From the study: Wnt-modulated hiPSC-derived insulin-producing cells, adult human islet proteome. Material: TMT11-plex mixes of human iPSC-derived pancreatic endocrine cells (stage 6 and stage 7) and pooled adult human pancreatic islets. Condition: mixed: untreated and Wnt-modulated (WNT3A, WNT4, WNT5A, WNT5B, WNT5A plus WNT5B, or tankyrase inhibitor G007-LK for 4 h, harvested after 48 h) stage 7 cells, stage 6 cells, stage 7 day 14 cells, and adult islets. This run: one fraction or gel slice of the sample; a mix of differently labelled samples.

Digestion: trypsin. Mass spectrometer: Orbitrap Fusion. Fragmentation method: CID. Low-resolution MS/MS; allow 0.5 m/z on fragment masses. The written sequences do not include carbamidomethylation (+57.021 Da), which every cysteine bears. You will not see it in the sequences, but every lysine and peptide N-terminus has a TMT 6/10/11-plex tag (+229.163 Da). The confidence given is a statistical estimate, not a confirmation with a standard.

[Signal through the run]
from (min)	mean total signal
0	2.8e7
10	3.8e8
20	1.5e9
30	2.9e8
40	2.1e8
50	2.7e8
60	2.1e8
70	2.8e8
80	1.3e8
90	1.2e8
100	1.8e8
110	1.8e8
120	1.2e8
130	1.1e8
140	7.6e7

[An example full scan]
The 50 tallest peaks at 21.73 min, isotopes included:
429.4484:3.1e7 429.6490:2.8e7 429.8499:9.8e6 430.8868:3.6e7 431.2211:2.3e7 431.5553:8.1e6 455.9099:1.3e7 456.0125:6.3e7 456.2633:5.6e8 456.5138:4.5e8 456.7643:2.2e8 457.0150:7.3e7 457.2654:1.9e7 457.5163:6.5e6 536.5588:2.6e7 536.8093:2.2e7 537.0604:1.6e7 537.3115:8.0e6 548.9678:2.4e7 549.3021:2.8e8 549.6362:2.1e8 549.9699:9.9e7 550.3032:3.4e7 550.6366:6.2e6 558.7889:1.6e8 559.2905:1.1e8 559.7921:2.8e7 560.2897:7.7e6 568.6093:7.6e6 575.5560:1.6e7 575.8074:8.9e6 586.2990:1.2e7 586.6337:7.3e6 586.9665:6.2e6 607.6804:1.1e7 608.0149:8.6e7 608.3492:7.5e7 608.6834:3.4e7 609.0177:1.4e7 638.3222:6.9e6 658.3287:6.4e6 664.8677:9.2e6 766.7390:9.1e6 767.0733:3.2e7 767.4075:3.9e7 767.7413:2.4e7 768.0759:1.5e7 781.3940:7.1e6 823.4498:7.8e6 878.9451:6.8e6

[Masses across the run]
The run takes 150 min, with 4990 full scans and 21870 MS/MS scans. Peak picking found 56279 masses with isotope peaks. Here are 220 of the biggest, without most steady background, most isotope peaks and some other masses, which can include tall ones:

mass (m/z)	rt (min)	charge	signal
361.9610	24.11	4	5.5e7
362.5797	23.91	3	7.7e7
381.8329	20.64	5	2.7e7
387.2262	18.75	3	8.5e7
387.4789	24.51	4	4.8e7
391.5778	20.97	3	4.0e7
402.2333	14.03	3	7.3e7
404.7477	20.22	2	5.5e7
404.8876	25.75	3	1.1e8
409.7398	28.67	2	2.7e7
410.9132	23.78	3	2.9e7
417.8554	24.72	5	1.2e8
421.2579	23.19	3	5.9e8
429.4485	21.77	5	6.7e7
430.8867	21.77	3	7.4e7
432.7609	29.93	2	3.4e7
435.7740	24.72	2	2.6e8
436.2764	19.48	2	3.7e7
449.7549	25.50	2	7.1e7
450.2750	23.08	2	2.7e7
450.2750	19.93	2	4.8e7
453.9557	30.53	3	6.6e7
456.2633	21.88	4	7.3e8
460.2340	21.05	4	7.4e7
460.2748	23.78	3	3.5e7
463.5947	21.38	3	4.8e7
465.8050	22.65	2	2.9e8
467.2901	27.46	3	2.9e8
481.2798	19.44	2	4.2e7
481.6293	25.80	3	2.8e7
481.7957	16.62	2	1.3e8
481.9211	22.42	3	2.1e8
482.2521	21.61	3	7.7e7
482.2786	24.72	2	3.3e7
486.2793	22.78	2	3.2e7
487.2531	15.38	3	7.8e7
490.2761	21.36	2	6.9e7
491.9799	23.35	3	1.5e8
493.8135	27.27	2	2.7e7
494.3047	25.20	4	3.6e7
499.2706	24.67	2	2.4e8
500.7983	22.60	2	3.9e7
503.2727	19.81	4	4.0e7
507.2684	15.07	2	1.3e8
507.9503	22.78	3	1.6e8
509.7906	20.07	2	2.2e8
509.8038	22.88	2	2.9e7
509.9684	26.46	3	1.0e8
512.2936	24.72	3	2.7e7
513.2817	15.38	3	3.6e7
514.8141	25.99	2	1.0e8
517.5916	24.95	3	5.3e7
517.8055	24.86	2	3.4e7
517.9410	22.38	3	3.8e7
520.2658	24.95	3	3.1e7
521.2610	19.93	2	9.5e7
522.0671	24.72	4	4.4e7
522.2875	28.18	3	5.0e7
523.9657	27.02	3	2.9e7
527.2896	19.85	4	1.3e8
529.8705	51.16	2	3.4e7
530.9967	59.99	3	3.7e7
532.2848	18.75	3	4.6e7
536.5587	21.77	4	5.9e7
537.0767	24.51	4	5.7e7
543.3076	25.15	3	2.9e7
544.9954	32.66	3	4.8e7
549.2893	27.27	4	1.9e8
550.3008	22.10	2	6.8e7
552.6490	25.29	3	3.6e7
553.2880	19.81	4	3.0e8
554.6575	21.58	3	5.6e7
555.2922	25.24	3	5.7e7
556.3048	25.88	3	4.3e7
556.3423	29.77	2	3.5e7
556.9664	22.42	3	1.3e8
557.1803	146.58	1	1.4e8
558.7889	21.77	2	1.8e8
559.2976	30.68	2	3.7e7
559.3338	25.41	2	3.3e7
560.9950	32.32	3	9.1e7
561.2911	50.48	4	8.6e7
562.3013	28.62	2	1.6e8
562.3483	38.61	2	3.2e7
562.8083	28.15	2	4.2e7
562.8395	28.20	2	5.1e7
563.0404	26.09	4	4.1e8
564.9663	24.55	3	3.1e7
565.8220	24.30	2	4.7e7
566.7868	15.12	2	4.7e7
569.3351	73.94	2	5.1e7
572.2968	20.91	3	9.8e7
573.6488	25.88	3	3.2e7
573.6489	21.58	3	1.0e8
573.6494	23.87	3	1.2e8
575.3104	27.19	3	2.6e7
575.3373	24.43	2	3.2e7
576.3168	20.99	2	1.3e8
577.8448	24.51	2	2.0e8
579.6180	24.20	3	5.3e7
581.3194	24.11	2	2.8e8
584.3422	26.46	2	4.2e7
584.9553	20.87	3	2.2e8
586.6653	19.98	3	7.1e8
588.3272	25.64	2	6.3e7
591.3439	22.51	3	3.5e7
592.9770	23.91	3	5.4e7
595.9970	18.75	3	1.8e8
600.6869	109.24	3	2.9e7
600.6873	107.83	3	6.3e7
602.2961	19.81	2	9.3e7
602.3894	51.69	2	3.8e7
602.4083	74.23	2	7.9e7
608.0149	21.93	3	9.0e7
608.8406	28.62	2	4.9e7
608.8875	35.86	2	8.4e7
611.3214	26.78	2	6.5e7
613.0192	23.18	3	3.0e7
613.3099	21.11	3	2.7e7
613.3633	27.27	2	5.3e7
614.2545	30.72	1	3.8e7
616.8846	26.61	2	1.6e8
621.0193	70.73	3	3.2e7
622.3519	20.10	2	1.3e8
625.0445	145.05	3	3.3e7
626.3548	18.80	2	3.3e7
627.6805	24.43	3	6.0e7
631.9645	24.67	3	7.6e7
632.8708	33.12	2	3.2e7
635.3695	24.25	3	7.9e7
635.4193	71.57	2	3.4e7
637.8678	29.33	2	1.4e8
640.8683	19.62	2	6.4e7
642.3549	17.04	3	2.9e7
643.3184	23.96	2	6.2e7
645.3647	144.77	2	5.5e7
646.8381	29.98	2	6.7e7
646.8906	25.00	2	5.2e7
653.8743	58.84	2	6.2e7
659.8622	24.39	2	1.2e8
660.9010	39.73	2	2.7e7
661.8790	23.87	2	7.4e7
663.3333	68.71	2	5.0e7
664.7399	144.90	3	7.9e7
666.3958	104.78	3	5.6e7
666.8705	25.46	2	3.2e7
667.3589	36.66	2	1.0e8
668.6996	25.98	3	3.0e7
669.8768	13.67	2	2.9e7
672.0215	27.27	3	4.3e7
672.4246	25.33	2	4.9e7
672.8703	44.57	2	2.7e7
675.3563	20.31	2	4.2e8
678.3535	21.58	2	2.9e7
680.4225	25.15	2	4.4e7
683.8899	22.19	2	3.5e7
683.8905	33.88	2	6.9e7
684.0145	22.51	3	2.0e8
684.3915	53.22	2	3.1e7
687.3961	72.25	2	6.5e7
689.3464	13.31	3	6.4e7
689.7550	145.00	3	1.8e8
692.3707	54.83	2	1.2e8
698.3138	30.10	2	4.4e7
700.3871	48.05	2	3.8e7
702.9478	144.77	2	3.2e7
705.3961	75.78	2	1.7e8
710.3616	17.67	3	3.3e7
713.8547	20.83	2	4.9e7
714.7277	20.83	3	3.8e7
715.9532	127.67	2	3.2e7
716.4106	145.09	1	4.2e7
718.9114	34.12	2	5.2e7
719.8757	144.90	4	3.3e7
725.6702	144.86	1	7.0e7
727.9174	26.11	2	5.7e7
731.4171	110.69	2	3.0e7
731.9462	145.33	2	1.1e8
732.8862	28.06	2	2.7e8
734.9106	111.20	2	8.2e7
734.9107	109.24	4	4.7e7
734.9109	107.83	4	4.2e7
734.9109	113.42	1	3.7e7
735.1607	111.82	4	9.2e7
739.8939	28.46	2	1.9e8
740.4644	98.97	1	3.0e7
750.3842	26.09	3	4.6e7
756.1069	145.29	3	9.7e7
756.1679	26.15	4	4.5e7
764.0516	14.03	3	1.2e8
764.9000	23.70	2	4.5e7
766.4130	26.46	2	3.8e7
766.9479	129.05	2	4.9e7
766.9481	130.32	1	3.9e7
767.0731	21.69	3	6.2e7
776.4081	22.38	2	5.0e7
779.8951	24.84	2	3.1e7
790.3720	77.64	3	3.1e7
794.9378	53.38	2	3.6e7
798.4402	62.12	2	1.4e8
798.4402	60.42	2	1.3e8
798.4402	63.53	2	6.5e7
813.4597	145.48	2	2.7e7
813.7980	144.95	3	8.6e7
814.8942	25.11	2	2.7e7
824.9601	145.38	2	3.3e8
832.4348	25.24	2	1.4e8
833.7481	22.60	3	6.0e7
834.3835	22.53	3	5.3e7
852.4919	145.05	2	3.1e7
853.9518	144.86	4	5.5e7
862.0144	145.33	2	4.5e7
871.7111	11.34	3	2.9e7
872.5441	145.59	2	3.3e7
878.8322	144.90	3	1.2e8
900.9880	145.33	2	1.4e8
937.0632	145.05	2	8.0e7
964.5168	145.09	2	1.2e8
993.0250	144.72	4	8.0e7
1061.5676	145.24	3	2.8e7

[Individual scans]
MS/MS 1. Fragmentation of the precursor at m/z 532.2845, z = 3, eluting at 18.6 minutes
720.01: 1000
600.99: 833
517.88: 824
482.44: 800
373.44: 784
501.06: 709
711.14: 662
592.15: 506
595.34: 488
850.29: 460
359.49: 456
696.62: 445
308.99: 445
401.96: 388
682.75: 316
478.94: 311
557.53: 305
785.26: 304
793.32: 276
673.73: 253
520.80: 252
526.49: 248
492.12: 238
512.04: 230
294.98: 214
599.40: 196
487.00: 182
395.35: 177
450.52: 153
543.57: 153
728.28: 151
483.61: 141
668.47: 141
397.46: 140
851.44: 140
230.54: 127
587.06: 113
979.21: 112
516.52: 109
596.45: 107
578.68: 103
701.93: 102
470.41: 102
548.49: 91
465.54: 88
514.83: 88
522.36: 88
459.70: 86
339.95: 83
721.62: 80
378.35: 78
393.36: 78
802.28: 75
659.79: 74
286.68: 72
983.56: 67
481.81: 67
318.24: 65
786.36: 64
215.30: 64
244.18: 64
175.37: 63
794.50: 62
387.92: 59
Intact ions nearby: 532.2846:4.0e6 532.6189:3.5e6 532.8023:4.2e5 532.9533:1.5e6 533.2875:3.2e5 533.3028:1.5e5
Interpretation: RTEEGPTLSYGR
Confidence: 0.99
From: Matrin-3 (MATR3, P43243)
What each peak is: y(1) at 175.37; b(2)^2+ at 244.18; b(3)^2+ at 308.99; b(4)^2+ at 373.44; y(3) at 395.35; y(7)^2+ at 397.46; b(5)^2+ at 401.96; b(6)^2+ at 450.52; y(4) at 482.44; y(4) isotope at 483.61; b(7)^2+ at 501.06; precursor-18^3+ at 526.49; b(8)-18^2+ at 548.49; b(8)^2+ at 557.53; y(5) at 595.34; y(5) isotope at 596.45; b(3)-17 at 599.40; b(9)^2+ at 600.99; b(10)^2+ at 682.75; y(6) at 696.62; b(11)-18^2+ at 701.93; b(11)^2+ at 711.14; y(7) at 793.32; y(7) isotope at 794.50; b(5) at 802.28; y(8) at 850.29; y(8) isotope at 851.44; b(7)-17 at 983.56

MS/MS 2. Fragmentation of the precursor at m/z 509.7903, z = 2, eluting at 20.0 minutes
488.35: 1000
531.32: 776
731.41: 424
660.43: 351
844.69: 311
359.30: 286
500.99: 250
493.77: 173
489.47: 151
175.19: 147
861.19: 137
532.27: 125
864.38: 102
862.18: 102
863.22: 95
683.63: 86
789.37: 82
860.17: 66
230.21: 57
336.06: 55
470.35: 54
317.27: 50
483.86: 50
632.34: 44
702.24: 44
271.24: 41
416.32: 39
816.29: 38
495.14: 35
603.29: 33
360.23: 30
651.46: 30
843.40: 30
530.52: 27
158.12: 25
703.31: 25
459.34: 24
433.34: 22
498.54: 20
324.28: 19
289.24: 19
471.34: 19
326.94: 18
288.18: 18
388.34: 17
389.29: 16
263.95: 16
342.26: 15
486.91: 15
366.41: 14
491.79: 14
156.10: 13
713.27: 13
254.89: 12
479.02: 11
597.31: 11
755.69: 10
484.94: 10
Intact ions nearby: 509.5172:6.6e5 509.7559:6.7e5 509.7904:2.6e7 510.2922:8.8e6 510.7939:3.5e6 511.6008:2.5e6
Interpretation: SVDEALR
Confidence: 0.99
From: Peroxiredoxin-2 (PRDX2, P32119) (or a close relative)
What each peak is: y(1)-17 at 158.12; y(1) at 175.19; y(2)-17 at 271.24; b(1) at 317.27; y(3) at 359.30; y(3) isotope at 360.23; b(2) at 416.32; y(4)-18 at 470.35; y(4) at 488.35; y(4) isotope at 489.47; precursor-18^2+ at 500.99; b(3) at 531.32; b(3) isotope at 532.27; y(5) at 603.29; a(4) at 632.34; b(4) at 660.43; b(5) at 731.41; b(6) at 844.69

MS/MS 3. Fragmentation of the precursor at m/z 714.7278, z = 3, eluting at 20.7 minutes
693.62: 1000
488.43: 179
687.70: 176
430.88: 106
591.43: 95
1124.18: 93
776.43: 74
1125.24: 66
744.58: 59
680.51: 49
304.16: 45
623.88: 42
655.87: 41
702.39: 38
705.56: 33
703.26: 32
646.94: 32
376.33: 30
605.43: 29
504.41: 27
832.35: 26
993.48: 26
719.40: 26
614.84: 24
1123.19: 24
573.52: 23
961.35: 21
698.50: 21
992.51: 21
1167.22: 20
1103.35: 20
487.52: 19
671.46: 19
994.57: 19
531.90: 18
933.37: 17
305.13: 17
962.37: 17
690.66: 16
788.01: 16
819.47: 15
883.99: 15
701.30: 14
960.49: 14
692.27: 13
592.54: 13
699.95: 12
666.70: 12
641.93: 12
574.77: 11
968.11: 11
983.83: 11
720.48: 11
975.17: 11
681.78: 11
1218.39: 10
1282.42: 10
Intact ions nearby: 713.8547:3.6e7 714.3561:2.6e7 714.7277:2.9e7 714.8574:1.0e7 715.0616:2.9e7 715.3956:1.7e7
Interpretation: KGTDDSM[Oxidation]TLQSQK
Confidence: 0.99
From: Histone deacetylase complex subunit SAP18 (SAP18, O00422)
What each peak is: y(1) at 376.33; b(4)^2+ at 430.88; b(5)^2+ at 488.43; y(2) at 504.41; y(3) at 591.43; y(3) isotope at 592.54; b(7)^2+ at 605.43; b(8)-18^2+ at 646.94; b(8)^2+ at 655.87; y(4)-17 at 702.39; y(4) at 719.40; y(4) isotope at 720.48; b(10)^2+ at 776.43

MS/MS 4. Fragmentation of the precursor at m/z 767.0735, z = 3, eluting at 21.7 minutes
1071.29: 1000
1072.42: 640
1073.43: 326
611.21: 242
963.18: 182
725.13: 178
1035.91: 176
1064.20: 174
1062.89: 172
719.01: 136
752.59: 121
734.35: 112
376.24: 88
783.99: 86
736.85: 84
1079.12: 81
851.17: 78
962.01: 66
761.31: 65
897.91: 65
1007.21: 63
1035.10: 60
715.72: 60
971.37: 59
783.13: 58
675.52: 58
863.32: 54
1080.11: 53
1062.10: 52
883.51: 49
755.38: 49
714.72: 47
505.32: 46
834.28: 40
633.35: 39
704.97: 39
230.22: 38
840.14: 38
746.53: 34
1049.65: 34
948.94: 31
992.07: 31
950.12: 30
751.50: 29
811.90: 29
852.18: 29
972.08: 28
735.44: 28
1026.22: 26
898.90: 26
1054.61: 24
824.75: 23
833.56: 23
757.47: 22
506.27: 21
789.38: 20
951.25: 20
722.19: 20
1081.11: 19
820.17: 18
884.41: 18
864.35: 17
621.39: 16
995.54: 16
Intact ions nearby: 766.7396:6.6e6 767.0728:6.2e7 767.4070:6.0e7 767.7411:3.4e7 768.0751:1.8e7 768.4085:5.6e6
Interpretation: GSCSTEVEKETQEK
Confidence: 0.99
From: V-type proton ATPase subunit G 1 (ATP6V1G1, O75348)
What each peak is: y(1) at 376.24; y(2) at 505.32; y(6)^2+ at 611.21; y(3) at 633.35; y(7)^2+ at 675.52; b(9)^2+ at 719.01; b(5) at 722.19; y(8)^2+ at 725.13; y(4) at 734.35; y(4) isotope at 735.44; y(9)^2+ at 789.38; y(10)^2+ at 840.14; b(6) at 851.17; b(6) isotope at 852.18; y(5) at 863.32; y(5) isotope at 864.35; y(11)^2+ at 883.51; b(12)^2+ at 897.91; y(12)^2+ at 963.18

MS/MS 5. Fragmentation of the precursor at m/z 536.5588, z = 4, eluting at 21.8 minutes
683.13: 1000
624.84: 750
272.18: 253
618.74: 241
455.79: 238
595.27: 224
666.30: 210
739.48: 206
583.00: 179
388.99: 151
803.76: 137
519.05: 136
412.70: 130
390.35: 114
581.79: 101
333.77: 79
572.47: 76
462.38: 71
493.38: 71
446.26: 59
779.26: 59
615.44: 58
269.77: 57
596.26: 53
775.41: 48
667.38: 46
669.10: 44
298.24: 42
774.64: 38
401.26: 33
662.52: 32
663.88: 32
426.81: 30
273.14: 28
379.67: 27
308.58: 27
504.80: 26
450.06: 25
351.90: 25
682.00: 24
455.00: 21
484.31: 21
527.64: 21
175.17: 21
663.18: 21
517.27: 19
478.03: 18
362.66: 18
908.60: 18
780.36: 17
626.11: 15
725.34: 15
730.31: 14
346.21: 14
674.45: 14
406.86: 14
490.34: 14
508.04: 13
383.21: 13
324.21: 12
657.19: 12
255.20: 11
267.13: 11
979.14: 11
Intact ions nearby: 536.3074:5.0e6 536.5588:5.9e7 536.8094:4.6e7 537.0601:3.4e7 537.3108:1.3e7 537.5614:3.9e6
Interpretation: KHQALQAEIAGHEPR
Confidence: 0.99
From: Spectrin alpha chain, non-erythrocytic 1 (SPTAN1, Q13813)
What each peak is: y(1) at 175.17; y(4)^2+ at 269.77; y(2) at 272.18; y(6)^2+ at 333.77; y(7)^2+ at 390.35; y(3) at 401.26; b(7)^3+ at 412.70; b(3)^2+ at 426.81; y(8)^2+ at 455.00; b(8)^3+ at 455.79; b(4)^2+ at 462.38; b(5)^2+ at 519.05; b(12)^3+ at 581.79; b(6)^2+ at 583.00; y(5) at 595.27; y(5) isotope at 596.26; b(7)^2+ at 618.74; b(13)^3+ at 624.84; y(6) at 666.30; y(6) isotope at 667.38; b(8)^2+ at 683.13; b(9)^2+ at 739.48; b(11)^2+ at 803.76

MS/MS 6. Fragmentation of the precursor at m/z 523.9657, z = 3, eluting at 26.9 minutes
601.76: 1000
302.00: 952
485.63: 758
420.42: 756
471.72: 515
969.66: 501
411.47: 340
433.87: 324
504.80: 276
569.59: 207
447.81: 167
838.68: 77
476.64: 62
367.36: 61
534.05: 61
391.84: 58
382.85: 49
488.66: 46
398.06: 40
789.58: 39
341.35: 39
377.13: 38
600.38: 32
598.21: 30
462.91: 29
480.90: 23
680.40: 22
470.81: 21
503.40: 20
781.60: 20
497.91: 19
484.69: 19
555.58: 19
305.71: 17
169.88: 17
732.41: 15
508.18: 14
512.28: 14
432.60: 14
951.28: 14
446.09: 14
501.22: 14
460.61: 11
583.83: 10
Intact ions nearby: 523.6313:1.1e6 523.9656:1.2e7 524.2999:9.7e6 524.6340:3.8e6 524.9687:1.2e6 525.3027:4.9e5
Interpretation: IHEATGMPAGK
Confidence: 0.99
From: Splicing factor 3A subunit 1 (SF3A1, Q15459)
What each peak is: b(7)-18^2+ at 476.64; b(7)^2+ at 485.63; y(3) at 504.80; b(8)^2+ at 534.05; b(9)^2+ at 569.59; b(10)^2+ at 598.21; y(4) at 601.76; b(4) at 680.40; b(5) at 781.60; y(6) at 789.58; b(6) at 838.68; b(7) at 969.66

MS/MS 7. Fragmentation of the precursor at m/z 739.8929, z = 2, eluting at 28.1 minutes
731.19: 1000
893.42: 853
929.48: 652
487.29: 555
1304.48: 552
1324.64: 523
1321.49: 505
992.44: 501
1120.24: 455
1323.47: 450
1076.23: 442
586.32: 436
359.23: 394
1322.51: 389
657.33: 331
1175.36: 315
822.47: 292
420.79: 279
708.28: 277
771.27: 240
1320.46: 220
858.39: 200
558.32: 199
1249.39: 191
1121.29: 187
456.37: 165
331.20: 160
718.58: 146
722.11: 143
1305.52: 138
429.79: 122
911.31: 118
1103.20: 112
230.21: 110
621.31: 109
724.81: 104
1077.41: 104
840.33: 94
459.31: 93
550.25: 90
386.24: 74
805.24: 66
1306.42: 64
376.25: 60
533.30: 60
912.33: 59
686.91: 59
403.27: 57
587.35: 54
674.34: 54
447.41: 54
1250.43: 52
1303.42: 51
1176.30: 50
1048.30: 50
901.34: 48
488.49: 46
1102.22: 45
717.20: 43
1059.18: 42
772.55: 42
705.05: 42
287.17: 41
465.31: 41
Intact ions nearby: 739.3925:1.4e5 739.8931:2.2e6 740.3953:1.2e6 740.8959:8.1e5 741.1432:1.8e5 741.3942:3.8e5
Interpretation: EQVANSAFVER
Confidence: 0.99
From: Heat shock protein HSP 90-beta (HSP90AB1, P08238) (or a close relative)
What each peak is: y(2)-17 at 287.17; a(1) at 331.20; b(1) at 359.23; y(3)-17 at 386.24; y(3) at 403.27; y(8)^2+ at 447.41; a(2) at 459.31; b(2) at 487.29; y(4)-17 at 533.30; y(4) at 550.25; a(3) at 558.32; b(3) at 586.32; b(3) isotope at 587.35; y(5) at 621.31; b(4) at 657.33; y(6) at 708.28; precursor-18^2+ at 731.19; b(5) at 771.27; y(7)-17 at 805.24; y(7) at 822.47; b(6)-18 at 840.33; b(6) at 858.39; y(8) at 893.42; a(7) at 901.34; b(7)-18 at 911.31; b(7) at 929.48; y(9) at 992.44; y(10) at 1120.24; y(10) isotope at 1121.29; b(9) at 1175.36; b(9) isotope at 1176.30; b(10) at 1304.48; b(10) isotope at 1305.52

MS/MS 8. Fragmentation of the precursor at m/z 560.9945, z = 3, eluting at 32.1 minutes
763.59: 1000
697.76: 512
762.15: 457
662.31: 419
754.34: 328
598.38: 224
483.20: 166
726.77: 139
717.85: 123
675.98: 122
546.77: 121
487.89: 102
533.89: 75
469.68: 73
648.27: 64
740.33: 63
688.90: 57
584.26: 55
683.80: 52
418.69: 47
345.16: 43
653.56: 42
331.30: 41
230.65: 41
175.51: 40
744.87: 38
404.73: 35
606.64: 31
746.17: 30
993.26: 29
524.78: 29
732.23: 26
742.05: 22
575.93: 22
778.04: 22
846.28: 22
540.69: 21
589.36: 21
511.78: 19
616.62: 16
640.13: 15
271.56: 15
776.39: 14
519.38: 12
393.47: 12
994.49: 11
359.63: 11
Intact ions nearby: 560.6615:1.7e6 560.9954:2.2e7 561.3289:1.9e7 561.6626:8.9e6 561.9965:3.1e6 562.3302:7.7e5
Interpretation: TKFETEQALR
Confidence: 0.99
From: Keratin, type I cytoskeletal 19 (KRT19, P08727) (or a close relative)
What each peak is: y(1) at 175.51; b(2)^2+ at 345.16; b(3)^2+ at 418.69; y(4)-18 at 469.68; b(4)^2+ at 483.20; b(5)-18^2+ at 524.78; y(5) at 616.62; b(7)^2+ at 662.31; y(9)^2+ at 675.98; b(2) at 688.90; b(8)^2+ at 697.76; y(6) at 717.85; b(9)^2+ at 754.34

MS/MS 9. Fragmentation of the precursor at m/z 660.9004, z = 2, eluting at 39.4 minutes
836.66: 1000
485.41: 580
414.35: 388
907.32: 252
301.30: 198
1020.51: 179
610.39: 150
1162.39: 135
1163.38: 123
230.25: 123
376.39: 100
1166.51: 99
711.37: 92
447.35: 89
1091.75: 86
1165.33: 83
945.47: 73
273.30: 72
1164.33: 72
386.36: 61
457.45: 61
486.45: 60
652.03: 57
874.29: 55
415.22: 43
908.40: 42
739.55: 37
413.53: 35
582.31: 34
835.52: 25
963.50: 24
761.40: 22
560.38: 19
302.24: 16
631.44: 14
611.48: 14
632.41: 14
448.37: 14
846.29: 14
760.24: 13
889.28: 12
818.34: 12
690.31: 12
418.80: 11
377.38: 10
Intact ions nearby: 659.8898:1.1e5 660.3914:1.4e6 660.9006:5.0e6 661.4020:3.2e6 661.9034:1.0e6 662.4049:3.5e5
Interpretation: ALAPEYAK
Confidence: 0.99
From: Protein disulfide-isomerase (P4HB, P07237)
What each peak is: a(1) at 273.30; b(1) at 301.30; y(1) at 376.39; y(1) isotope at 377.38; a(2) at 386.36; b(2) at 414.35; b(2) isotope at 415.22; y(2) at 447.35; y(2) isotope at 448.37; a(3) at 457.45; b(3) at 485.41; b(3) isotope at 486.45; b(4) at 582.31; y(3) at 610.39; y(3) isotope at 611.48; precursor-18^2+ at 652.03; b(5) at 711.37; y(4) at 739.55; y(5) at 836.66; b(6) at 874.29; y(6) at 907.32; y(6) isotope at 908.40; b(7) at 945.47; y(7) at 1020.51

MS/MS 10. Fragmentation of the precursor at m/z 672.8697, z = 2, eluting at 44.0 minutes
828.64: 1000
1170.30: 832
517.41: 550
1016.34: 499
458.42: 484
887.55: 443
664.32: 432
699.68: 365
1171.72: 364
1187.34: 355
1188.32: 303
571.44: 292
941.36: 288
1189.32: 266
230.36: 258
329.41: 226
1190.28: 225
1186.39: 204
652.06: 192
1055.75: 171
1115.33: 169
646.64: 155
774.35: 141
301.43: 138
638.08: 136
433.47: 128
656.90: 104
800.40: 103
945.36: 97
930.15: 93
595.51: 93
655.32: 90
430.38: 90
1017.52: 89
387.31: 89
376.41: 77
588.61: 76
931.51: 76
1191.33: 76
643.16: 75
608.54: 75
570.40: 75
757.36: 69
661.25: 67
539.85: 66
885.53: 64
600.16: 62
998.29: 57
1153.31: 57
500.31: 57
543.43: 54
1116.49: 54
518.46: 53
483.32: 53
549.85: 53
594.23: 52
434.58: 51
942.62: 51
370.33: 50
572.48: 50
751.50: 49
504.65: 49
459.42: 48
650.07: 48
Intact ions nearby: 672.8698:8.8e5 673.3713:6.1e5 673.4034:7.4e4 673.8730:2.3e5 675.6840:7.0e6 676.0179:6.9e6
Interpretation: VELQELNDR
Confidence: 0.99
From: Vimentin (VIM, P08670) (or a close relative)
What each peak is: a(1) at 301.43; b(1) at 329.41; y(3)-17 at 387.31; a(2) at 430.38; b(2) at 458.42; b(2) isotope at 459.42; y(4) at 517.41; y(4) isotope at 518.46; a(3) at 543.43; b(3) at 571.44; b(3) isotope at 572.48; y(5) at 646.64; precursor-18^2+ at 664.32; b(4) at 699.68; y(6)-17 at 757.36; y(6) at 774.35; b(5) at 828.64; y(7) at 887.55; y(8) at 1016.34; y(8) isotope at 1017.52; b(7) at 1055.75

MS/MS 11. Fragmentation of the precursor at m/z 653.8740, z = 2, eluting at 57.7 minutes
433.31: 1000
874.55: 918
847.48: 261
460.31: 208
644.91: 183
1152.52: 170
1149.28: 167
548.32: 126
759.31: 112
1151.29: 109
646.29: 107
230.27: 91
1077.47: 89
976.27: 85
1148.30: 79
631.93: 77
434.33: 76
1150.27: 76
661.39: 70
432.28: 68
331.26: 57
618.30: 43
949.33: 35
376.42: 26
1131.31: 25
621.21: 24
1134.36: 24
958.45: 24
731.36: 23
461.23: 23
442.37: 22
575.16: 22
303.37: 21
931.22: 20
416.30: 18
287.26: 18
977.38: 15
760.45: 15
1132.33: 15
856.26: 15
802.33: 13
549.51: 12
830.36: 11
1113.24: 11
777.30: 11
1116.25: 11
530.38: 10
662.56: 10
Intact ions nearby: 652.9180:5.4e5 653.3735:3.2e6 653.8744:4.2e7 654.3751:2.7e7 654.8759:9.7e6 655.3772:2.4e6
Interpretation: TEWLDGK
Confidence: 0.99
From: Peptidyl-prolyl cis-trans isomerase A (PPIA, P62937) (or a close relative)
What each peak is: a(1) at 303.37; b(1) at 331.26; y(1) at 376.42; a(2) at 432.28; y(2) at 433.31; y(2) isotope at 434.33; b(2)-18 at 442.37; b(2) at 460.31; b(2) isotope at 461.23; y(3) at 548.32; y(3) isotope at 549.51; a(3) at 618.30; precursor-18^2+ at 644.91; b(3) at 646.29; y(4) at 661.39; y(4) isotope at 662.56; a(4) at 731.36; b(4) at 759.31; b(4) isotope at 760.45; y(5) at 847.48; b(5) at 874.55; y(6)-18 at 958.45

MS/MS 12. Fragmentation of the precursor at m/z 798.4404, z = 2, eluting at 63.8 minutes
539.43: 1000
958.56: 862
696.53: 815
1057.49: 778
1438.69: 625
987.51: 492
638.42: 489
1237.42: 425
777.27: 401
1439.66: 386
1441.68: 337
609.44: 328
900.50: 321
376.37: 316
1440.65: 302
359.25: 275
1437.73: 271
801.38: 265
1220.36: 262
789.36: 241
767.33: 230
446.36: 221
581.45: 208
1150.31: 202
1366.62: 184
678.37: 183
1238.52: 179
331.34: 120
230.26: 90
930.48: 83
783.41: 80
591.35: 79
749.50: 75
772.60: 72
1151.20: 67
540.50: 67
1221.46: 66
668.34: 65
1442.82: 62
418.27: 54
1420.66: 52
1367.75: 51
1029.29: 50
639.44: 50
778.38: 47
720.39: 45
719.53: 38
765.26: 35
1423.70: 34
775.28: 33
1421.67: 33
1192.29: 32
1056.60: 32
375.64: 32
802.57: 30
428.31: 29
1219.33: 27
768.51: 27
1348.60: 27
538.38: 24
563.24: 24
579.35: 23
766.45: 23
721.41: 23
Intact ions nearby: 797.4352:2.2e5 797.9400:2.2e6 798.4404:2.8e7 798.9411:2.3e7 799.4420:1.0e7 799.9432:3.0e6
Interpretation: ESYSVYVYK
Confidence: 0.99
From: Histone H2B type 1-K (H2BC12, O60814) (or a close relative)
What each peak is: a(1) at 331.34; b(1) at 359.25; y(1) at 376.37; a(2) at 418.27; b(2)-18 at 428.31; b(2) at 446.36; y(2) at 539.43; y(2) isotope at 540.50; a(3) at 581.45; b(3)-18 at 591.35; b(3) at 609.44; y(3) at 638.42; y(3) isotope at 639.44; a(4) at 668.34; b(4)-18 at 678.37; b(4) at 696.53; a(5) at 767.33; y(4)-18 at 783.41; precursor-18^2+ at 789.36; y(4) at 801.38; y(4) isotope at 802.57; y(5) at 900.50; a(6) at 930.48; b(6) at 958.56; y(6) at 987.51; b(7) at 1057.49; y(8) at 1237.42; y(8) isotope at 1238.52

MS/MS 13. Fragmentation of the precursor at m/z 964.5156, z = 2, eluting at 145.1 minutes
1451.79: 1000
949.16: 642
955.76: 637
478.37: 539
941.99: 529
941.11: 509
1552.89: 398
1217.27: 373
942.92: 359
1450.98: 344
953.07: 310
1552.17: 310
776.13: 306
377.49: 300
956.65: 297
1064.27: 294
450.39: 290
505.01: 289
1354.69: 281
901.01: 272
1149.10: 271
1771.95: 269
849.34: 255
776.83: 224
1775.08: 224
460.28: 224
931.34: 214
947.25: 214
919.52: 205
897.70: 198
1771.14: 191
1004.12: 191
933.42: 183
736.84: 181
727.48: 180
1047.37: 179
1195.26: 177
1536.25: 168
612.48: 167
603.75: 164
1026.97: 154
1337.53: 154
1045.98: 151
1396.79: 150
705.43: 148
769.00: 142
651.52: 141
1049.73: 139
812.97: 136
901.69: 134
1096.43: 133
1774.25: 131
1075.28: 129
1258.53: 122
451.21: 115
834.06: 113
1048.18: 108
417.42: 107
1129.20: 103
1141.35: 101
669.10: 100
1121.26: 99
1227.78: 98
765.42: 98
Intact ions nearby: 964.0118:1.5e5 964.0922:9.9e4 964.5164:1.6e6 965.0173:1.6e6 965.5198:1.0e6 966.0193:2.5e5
Interpretation: FTPGTFTNQIQAAFR
Confidence: 0.99
From: Small ribosomal subunit protein uS2 (RPSA, P08865)
What each peak is: b(1) at 377.49; y(7)^2+ at 417.42; a(2) at 450.39; b(2)-18 at 460.28; b(2) at 478.37; y(6) or a(5) at 705.43; y(14)^2+ at 776.83; precursor-18^2+ at 955.76; y(13) at 1450.98; y(14) at 1552.17

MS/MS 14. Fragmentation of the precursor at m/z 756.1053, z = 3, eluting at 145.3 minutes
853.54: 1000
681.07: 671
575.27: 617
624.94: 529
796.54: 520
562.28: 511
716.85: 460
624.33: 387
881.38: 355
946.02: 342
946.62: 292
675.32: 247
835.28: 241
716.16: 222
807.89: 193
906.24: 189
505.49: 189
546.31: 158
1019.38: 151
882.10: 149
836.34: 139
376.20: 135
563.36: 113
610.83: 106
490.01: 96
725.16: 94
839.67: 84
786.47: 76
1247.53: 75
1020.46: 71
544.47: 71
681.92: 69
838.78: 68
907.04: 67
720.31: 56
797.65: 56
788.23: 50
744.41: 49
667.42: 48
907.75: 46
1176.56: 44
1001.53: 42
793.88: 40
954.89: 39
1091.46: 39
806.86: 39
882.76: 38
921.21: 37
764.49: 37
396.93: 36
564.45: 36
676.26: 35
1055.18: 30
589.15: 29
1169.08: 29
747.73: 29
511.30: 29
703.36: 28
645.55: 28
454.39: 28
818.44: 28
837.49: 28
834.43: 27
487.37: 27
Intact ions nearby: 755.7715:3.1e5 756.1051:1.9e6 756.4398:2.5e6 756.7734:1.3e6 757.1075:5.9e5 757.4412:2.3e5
Interpretation: VAHALAEGLGVIACIGEK
Confidence: 0.99
From: Triosephosphate isomerase (TPI1, P60174)
What each peak is: y(1) at 376.20; b(8)^2+ at 490.01; y(2) at 505.49; b(9)^2+ at 546.31; y(3) at 562.28; y(3) isotope at 563.36; b(10)^2+ at 575.27; b(11)^2+ at 624.33; y(4) at 675.32; y(4) isotope at 676.26; b(12)^2+ at 681.07; b(5)-18 at 703.36; b(13)^2+ at 716.85; b(14)^2+ at 796.54; y(5) at 835.28; y(5) isotope at 836.34; b(16)^2+ at 881.38; y(6) at 906.24; b(17)^2+ at 946.02; y(7)-18 at 1001.53; y(7) at 1019.38; y(7) isotope at 1020.46; b(9) at 1091.46; b(11) at 1247.53

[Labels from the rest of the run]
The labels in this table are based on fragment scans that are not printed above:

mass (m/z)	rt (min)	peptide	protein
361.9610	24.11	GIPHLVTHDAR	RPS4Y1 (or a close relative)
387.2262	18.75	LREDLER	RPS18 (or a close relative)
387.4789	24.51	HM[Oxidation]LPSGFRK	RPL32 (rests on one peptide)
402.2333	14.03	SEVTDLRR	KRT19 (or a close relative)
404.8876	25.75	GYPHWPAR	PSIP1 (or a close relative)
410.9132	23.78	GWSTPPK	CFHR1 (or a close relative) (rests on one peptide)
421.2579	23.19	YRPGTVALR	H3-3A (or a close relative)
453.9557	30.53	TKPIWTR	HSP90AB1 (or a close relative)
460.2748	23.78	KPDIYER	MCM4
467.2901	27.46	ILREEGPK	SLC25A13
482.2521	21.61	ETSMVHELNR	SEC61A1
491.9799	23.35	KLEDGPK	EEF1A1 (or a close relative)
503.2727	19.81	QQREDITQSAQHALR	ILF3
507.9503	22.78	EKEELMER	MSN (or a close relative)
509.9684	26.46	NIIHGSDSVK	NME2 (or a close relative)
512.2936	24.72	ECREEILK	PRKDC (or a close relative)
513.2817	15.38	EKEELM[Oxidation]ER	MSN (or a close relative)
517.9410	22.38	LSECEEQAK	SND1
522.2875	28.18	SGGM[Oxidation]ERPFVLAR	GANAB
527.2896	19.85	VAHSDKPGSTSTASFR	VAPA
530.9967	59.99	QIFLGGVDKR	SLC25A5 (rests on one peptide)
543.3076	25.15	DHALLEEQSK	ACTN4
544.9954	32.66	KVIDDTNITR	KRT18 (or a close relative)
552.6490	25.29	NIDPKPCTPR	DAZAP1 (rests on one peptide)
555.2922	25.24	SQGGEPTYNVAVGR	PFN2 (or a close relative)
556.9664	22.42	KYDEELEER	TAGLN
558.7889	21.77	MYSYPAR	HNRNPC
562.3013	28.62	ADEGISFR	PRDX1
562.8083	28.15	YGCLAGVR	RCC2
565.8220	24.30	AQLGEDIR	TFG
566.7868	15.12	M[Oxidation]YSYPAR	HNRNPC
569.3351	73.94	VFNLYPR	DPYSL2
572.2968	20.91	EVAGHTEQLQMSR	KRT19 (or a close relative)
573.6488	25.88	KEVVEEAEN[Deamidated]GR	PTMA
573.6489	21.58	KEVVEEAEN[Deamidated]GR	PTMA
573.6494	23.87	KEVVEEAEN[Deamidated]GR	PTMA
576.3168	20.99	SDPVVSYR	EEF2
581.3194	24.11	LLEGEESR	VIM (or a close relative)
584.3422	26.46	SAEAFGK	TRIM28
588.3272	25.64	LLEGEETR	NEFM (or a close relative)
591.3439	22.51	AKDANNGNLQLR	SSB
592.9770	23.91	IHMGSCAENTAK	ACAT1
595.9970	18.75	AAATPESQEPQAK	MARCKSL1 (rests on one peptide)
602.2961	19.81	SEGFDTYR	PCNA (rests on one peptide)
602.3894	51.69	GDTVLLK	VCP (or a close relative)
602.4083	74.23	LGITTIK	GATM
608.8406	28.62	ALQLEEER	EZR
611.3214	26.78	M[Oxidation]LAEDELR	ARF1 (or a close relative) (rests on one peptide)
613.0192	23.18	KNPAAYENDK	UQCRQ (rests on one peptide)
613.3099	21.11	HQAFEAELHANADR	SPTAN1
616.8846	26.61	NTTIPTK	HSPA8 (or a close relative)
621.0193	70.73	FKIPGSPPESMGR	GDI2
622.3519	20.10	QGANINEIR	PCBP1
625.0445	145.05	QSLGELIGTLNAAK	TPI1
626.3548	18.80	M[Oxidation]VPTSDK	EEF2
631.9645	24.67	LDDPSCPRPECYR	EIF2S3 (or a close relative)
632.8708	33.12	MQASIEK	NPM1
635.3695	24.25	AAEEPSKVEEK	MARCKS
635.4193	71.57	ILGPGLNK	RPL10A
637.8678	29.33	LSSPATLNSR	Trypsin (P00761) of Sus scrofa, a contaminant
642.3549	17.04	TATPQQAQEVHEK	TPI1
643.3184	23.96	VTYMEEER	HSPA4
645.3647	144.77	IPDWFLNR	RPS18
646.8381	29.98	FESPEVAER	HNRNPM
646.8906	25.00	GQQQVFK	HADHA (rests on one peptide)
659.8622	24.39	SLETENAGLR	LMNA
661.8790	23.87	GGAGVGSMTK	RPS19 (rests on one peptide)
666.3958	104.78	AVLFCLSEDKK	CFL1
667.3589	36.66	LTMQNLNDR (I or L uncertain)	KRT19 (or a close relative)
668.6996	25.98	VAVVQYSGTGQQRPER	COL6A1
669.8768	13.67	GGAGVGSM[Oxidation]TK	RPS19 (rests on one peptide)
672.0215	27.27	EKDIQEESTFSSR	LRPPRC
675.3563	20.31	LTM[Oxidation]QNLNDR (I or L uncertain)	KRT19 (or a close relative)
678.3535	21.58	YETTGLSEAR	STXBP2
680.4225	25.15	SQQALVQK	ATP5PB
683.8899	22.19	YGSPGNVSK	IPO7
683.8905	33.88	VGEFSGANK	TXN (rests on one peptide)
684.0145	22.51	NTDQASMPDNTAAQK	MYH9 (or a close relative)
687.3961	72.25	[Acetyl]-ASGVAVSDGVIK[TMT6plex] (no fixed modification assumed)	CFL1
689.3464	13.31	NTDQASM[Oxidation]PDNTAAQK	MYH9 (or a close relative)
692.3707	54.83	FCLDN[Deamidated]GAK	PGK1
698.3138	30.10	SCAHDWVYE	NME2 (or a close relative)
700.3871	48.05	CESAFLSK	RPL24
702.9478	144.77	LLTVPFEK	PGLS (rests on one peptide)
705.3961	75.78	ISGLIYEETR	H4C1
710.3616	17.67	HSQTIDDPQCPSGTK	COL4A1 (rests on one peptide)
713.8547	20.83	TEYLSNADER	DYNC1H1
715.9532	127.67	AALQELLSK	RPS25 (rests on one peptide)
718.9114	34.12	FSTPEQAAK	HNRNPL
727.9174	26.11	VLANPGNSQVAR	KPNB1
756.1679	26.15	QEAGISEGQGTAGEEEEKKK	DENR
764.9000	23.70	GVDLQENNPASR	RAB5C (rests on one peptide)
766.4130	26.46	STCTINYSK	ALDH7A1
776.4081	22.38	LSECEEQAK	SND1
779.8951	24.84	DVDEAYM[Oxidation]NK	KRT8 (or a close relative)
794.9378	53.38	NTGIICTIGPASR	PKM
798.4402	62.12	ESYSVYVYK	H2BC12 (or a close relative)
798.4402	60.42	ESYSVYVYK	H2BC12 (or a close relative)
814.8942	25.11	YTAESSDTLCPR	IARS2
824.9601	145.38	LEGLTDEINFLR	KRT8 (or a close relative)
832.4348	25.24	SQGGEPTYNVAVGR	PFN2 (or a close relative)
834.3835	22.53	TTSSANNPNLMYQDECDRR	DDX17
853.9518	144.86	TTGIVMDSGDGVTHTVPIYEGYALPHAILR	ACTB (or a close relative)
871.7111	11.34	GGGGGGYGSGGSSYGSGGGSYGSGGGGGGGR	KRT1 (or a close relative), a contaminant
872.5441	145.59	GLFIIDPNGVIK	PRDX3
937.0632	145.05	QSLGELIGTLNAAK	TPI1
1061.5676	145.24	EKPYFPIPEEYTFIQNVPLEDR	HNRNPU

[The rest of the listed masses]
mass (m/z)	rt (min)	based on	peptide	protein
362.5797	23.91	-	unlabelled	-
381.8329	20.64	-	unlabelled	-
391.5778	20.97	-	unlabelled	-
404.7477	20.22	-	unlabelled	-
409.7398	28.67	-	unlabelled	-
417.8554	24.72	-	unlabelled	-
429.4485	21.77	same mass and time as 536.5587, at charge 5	KHQALQAEIAGHEPR	SPTAN1
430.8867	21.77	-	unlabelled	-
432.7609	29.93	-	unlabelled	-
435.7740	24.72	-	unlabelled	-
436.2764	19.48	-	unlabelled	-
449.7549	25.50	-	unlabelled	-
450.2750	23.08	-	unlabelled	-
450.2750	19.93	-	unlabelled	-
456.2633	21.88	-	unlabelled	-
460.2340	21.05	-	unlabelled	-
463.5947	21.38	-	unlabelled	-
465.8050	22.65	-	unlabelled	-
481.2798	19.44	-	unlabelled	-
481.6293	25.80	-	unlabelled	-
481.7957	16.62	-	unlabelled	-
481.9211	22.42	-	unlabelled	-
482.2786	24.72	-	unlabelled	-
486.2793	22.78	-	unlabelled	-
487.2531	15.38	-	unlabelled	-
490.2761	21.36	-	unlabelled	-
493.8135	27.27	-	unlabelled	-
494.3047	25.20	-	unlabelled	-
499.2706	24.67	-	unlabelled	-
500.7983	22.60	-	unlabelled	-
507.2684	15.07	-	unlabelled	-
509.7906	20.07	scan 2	SVDEALR	PRDX2 (or a close relative)
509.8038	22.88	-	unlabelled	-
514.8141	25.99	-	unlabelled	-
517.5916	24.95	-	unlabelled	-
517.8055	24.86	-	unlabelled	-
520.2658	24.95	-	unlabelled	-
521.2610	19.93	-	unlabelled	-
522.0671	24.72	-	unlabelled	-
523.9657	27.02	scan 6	IHEATGMPAGK	SF3A1
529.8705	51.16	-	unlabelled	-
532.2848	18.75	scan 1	RTEEGPTLSYGR	MATR3
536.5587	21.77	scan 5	KHQALQAEIAGHEPR	SPTAN1
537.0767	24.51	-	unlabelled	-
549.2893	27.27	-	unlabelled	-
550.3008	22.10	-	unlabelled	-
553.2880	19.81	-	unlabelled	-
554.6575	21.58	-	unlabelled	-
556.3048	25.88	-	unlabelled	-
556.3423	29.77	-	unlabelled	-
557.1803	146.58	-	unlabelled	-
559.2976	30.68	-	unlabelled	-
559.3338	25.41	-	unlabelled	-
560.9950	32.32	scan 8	TKFETEQALR	KRT19 (or a close relative)
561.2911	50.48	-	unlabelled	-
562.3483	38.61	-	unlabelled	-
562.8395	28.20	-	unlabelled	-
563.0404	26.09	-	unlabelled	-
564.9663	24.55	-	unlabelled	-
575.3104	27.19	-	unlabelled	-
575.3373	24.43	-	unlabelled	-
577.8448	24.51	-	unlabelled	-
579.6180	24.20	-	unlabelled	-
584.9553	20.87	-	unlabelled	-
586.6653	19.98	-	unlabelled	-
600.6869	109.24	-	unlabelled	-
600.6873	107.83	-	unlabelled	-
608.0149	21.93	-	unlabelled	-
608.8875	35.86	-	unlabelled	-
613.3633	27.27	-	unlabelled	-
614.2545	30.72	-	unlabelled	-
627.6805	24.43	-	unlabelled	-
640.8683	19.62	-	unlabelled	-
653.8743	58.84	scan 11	TEWLDGK	PPIA (or a close relative)
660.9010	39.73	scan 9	ALAPEYAK	P4HB
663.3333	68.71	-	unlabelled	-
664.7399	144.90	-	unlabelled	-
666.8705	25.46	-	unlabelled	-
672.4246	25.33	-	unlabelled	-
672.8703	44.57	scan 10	VELQELNDR	VIM (or a close relative)
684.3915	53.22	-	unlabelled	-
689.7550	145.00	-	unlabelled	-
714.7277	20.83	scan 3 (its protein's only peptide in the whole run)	KGTDDSM[Oxidation]TLQSQK	SAP18 (rests on one peptide)
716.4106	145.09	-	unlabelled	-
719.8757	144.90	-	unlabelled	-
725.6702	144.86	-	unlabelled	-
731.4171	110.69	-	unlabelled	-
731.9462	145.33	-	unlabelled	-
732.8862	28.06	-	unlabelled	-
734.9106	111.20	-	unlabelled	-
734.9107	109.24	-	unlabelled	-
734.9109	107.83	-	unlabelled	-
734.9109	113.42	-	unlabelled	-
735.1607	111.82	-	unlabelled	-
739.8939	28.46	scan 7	EQVANSAFVER	HSP90AB1 (or a close relative)
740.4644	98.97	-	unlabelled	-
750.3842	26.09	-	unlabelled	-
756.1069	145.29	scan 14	VAHALAEGLGVIACIGEK	TPI1
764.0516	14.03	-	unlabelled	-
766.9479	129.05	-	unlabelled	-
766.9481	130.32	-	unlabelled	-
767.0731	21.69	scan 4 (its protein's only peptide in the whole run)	GSCSTEVEKETQEK	ATP6V1G1 (rests on one peptide)
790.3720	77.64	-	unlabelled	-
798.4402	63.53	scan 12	ESYSVYVYK	H2BC12 (or a close relative)
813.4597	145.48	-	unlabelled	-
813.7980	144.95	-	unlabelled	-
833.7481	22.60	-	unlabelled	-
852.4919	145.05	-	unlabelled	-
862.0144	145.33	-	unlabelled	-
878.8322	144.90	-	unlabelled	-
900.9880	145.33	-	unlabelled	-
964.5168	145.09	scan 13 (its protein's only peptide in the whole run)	FTPGTFTNQIQAAFR	RPSA (rests on one peptide)
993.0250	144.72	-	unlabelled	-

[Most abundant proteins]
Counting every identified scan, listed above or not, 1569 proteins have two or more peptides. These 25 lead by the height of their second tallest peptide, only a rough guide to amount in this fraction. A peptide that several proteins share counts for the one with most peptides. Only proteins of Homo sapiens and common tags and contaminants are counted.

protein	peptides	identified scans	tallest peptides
Actin, cytoplasmic 1 (ACTB, P60709) (or a close relative)	13	27	2.8e8 2.1e8 5.5e7
Keratin, type I cytoskeletal 19 (KRT19, P08727)	11	25	4.2e8 9.8e7 9.1e7
Triosephosphate isomerase (TPI1, P60174)	7	9	9.7e7 8.0e7 2.9e7
Heat shock protein HSP 90-beta (HSP90AB1, P08238)	14	16	1.9e8 6.6e7 6.9e6
Nucleoside diphosphate kinase B (NME2, P22392) (or a close relative)	4	5	1.0e8 6.4e7 4.4e7
Cofilin-1 (CFL1, P23528)	8	16	6.5e7 5.6e7 1.6e7
Small ribosomal subunit protein uS13 (RPS18, P62269)	3	3	8.5e7 5.5e7 4.6e6
Acetyl-CoA acetyltransferase, mitochondrial (ACAT1, P24752)	5	5	5.4e7 4.1e7 9.1e6
Elongation factor 2 (EEF2, P13639)	11	16	1.3e8 3.3e7 4.6e6
Keratin, type II cytoskeletal 8 (KRT8, P05787)	8	11	3.3e8 3.1e7 5.6e6
Spectrin alpha chain, non-erythrocytic 1 (SPTAN1, Q13813)	22	24	5.9e7 2.7e7 2.3e7
Vimentin (VIM, P08670)	13	17	2.8e8 2.7e7 2.5e7
Cathepsin D (CTSD, P07339)	6	10	4.2e7 2.6e7 2.1e7
Keratin, type II cytoskeletal 1 (KRT1, P04264), a common contaminant	3	7	2.9e7 2.6e7 2.4e7
Protein transport protein Sec61 subunit alpha isoform 1 (SEC61A1, P61619)	3	8	7.7e7 2.5e7 6.6e6
Cytoplasmic dynein 1 heavy chain 1 (DYNC1H1, Q14204)	20	24	4.9e7 2.4e7 1.3e7
Staphylococcal nuclease domain-containing protein 1 (SND1, Q7KZF4)	10	10	5.0e7 2.4e7 6.7e6
Heterogeneous nuclear ribonucleoproteins C1/C2 (HNRNPC, P07910)	5	7	1.8e8 2.2e7 4.1e6
Neutral alpha-glucosidase AB (GANAB, Q14697)	10	13	5.0e7 2.1e7 6.5e6
Keratin, type I cytoskeletal 18 (KRT18, P05783)	9	12	4.8e7 2.1e7 1.1e7
Heterogeneous nuclear ribonucleoprotein M (HNRNPM, P52272)	7	12	6.7e7 2.1e7 1.3e7
Elongation factor 1-alpha 1 (EEF1A1, P68104) (or a close relative)	6	6	1.5e8 2.1e7 3.1e6
Neurofilament medium polypeptide (NEFM, P07197)	8	9	6.3e7 2.0e7 4.3e6
ATP synthase F(1) complex subunit alpha, mitochondrial (ATP5F1A, P25705)	6	6	3.5e7 1.9e7 2.1e6
Protein disulfide-isomerase (P4HB, P07237)	5	6	2.7e7 1.8e7 1.8e6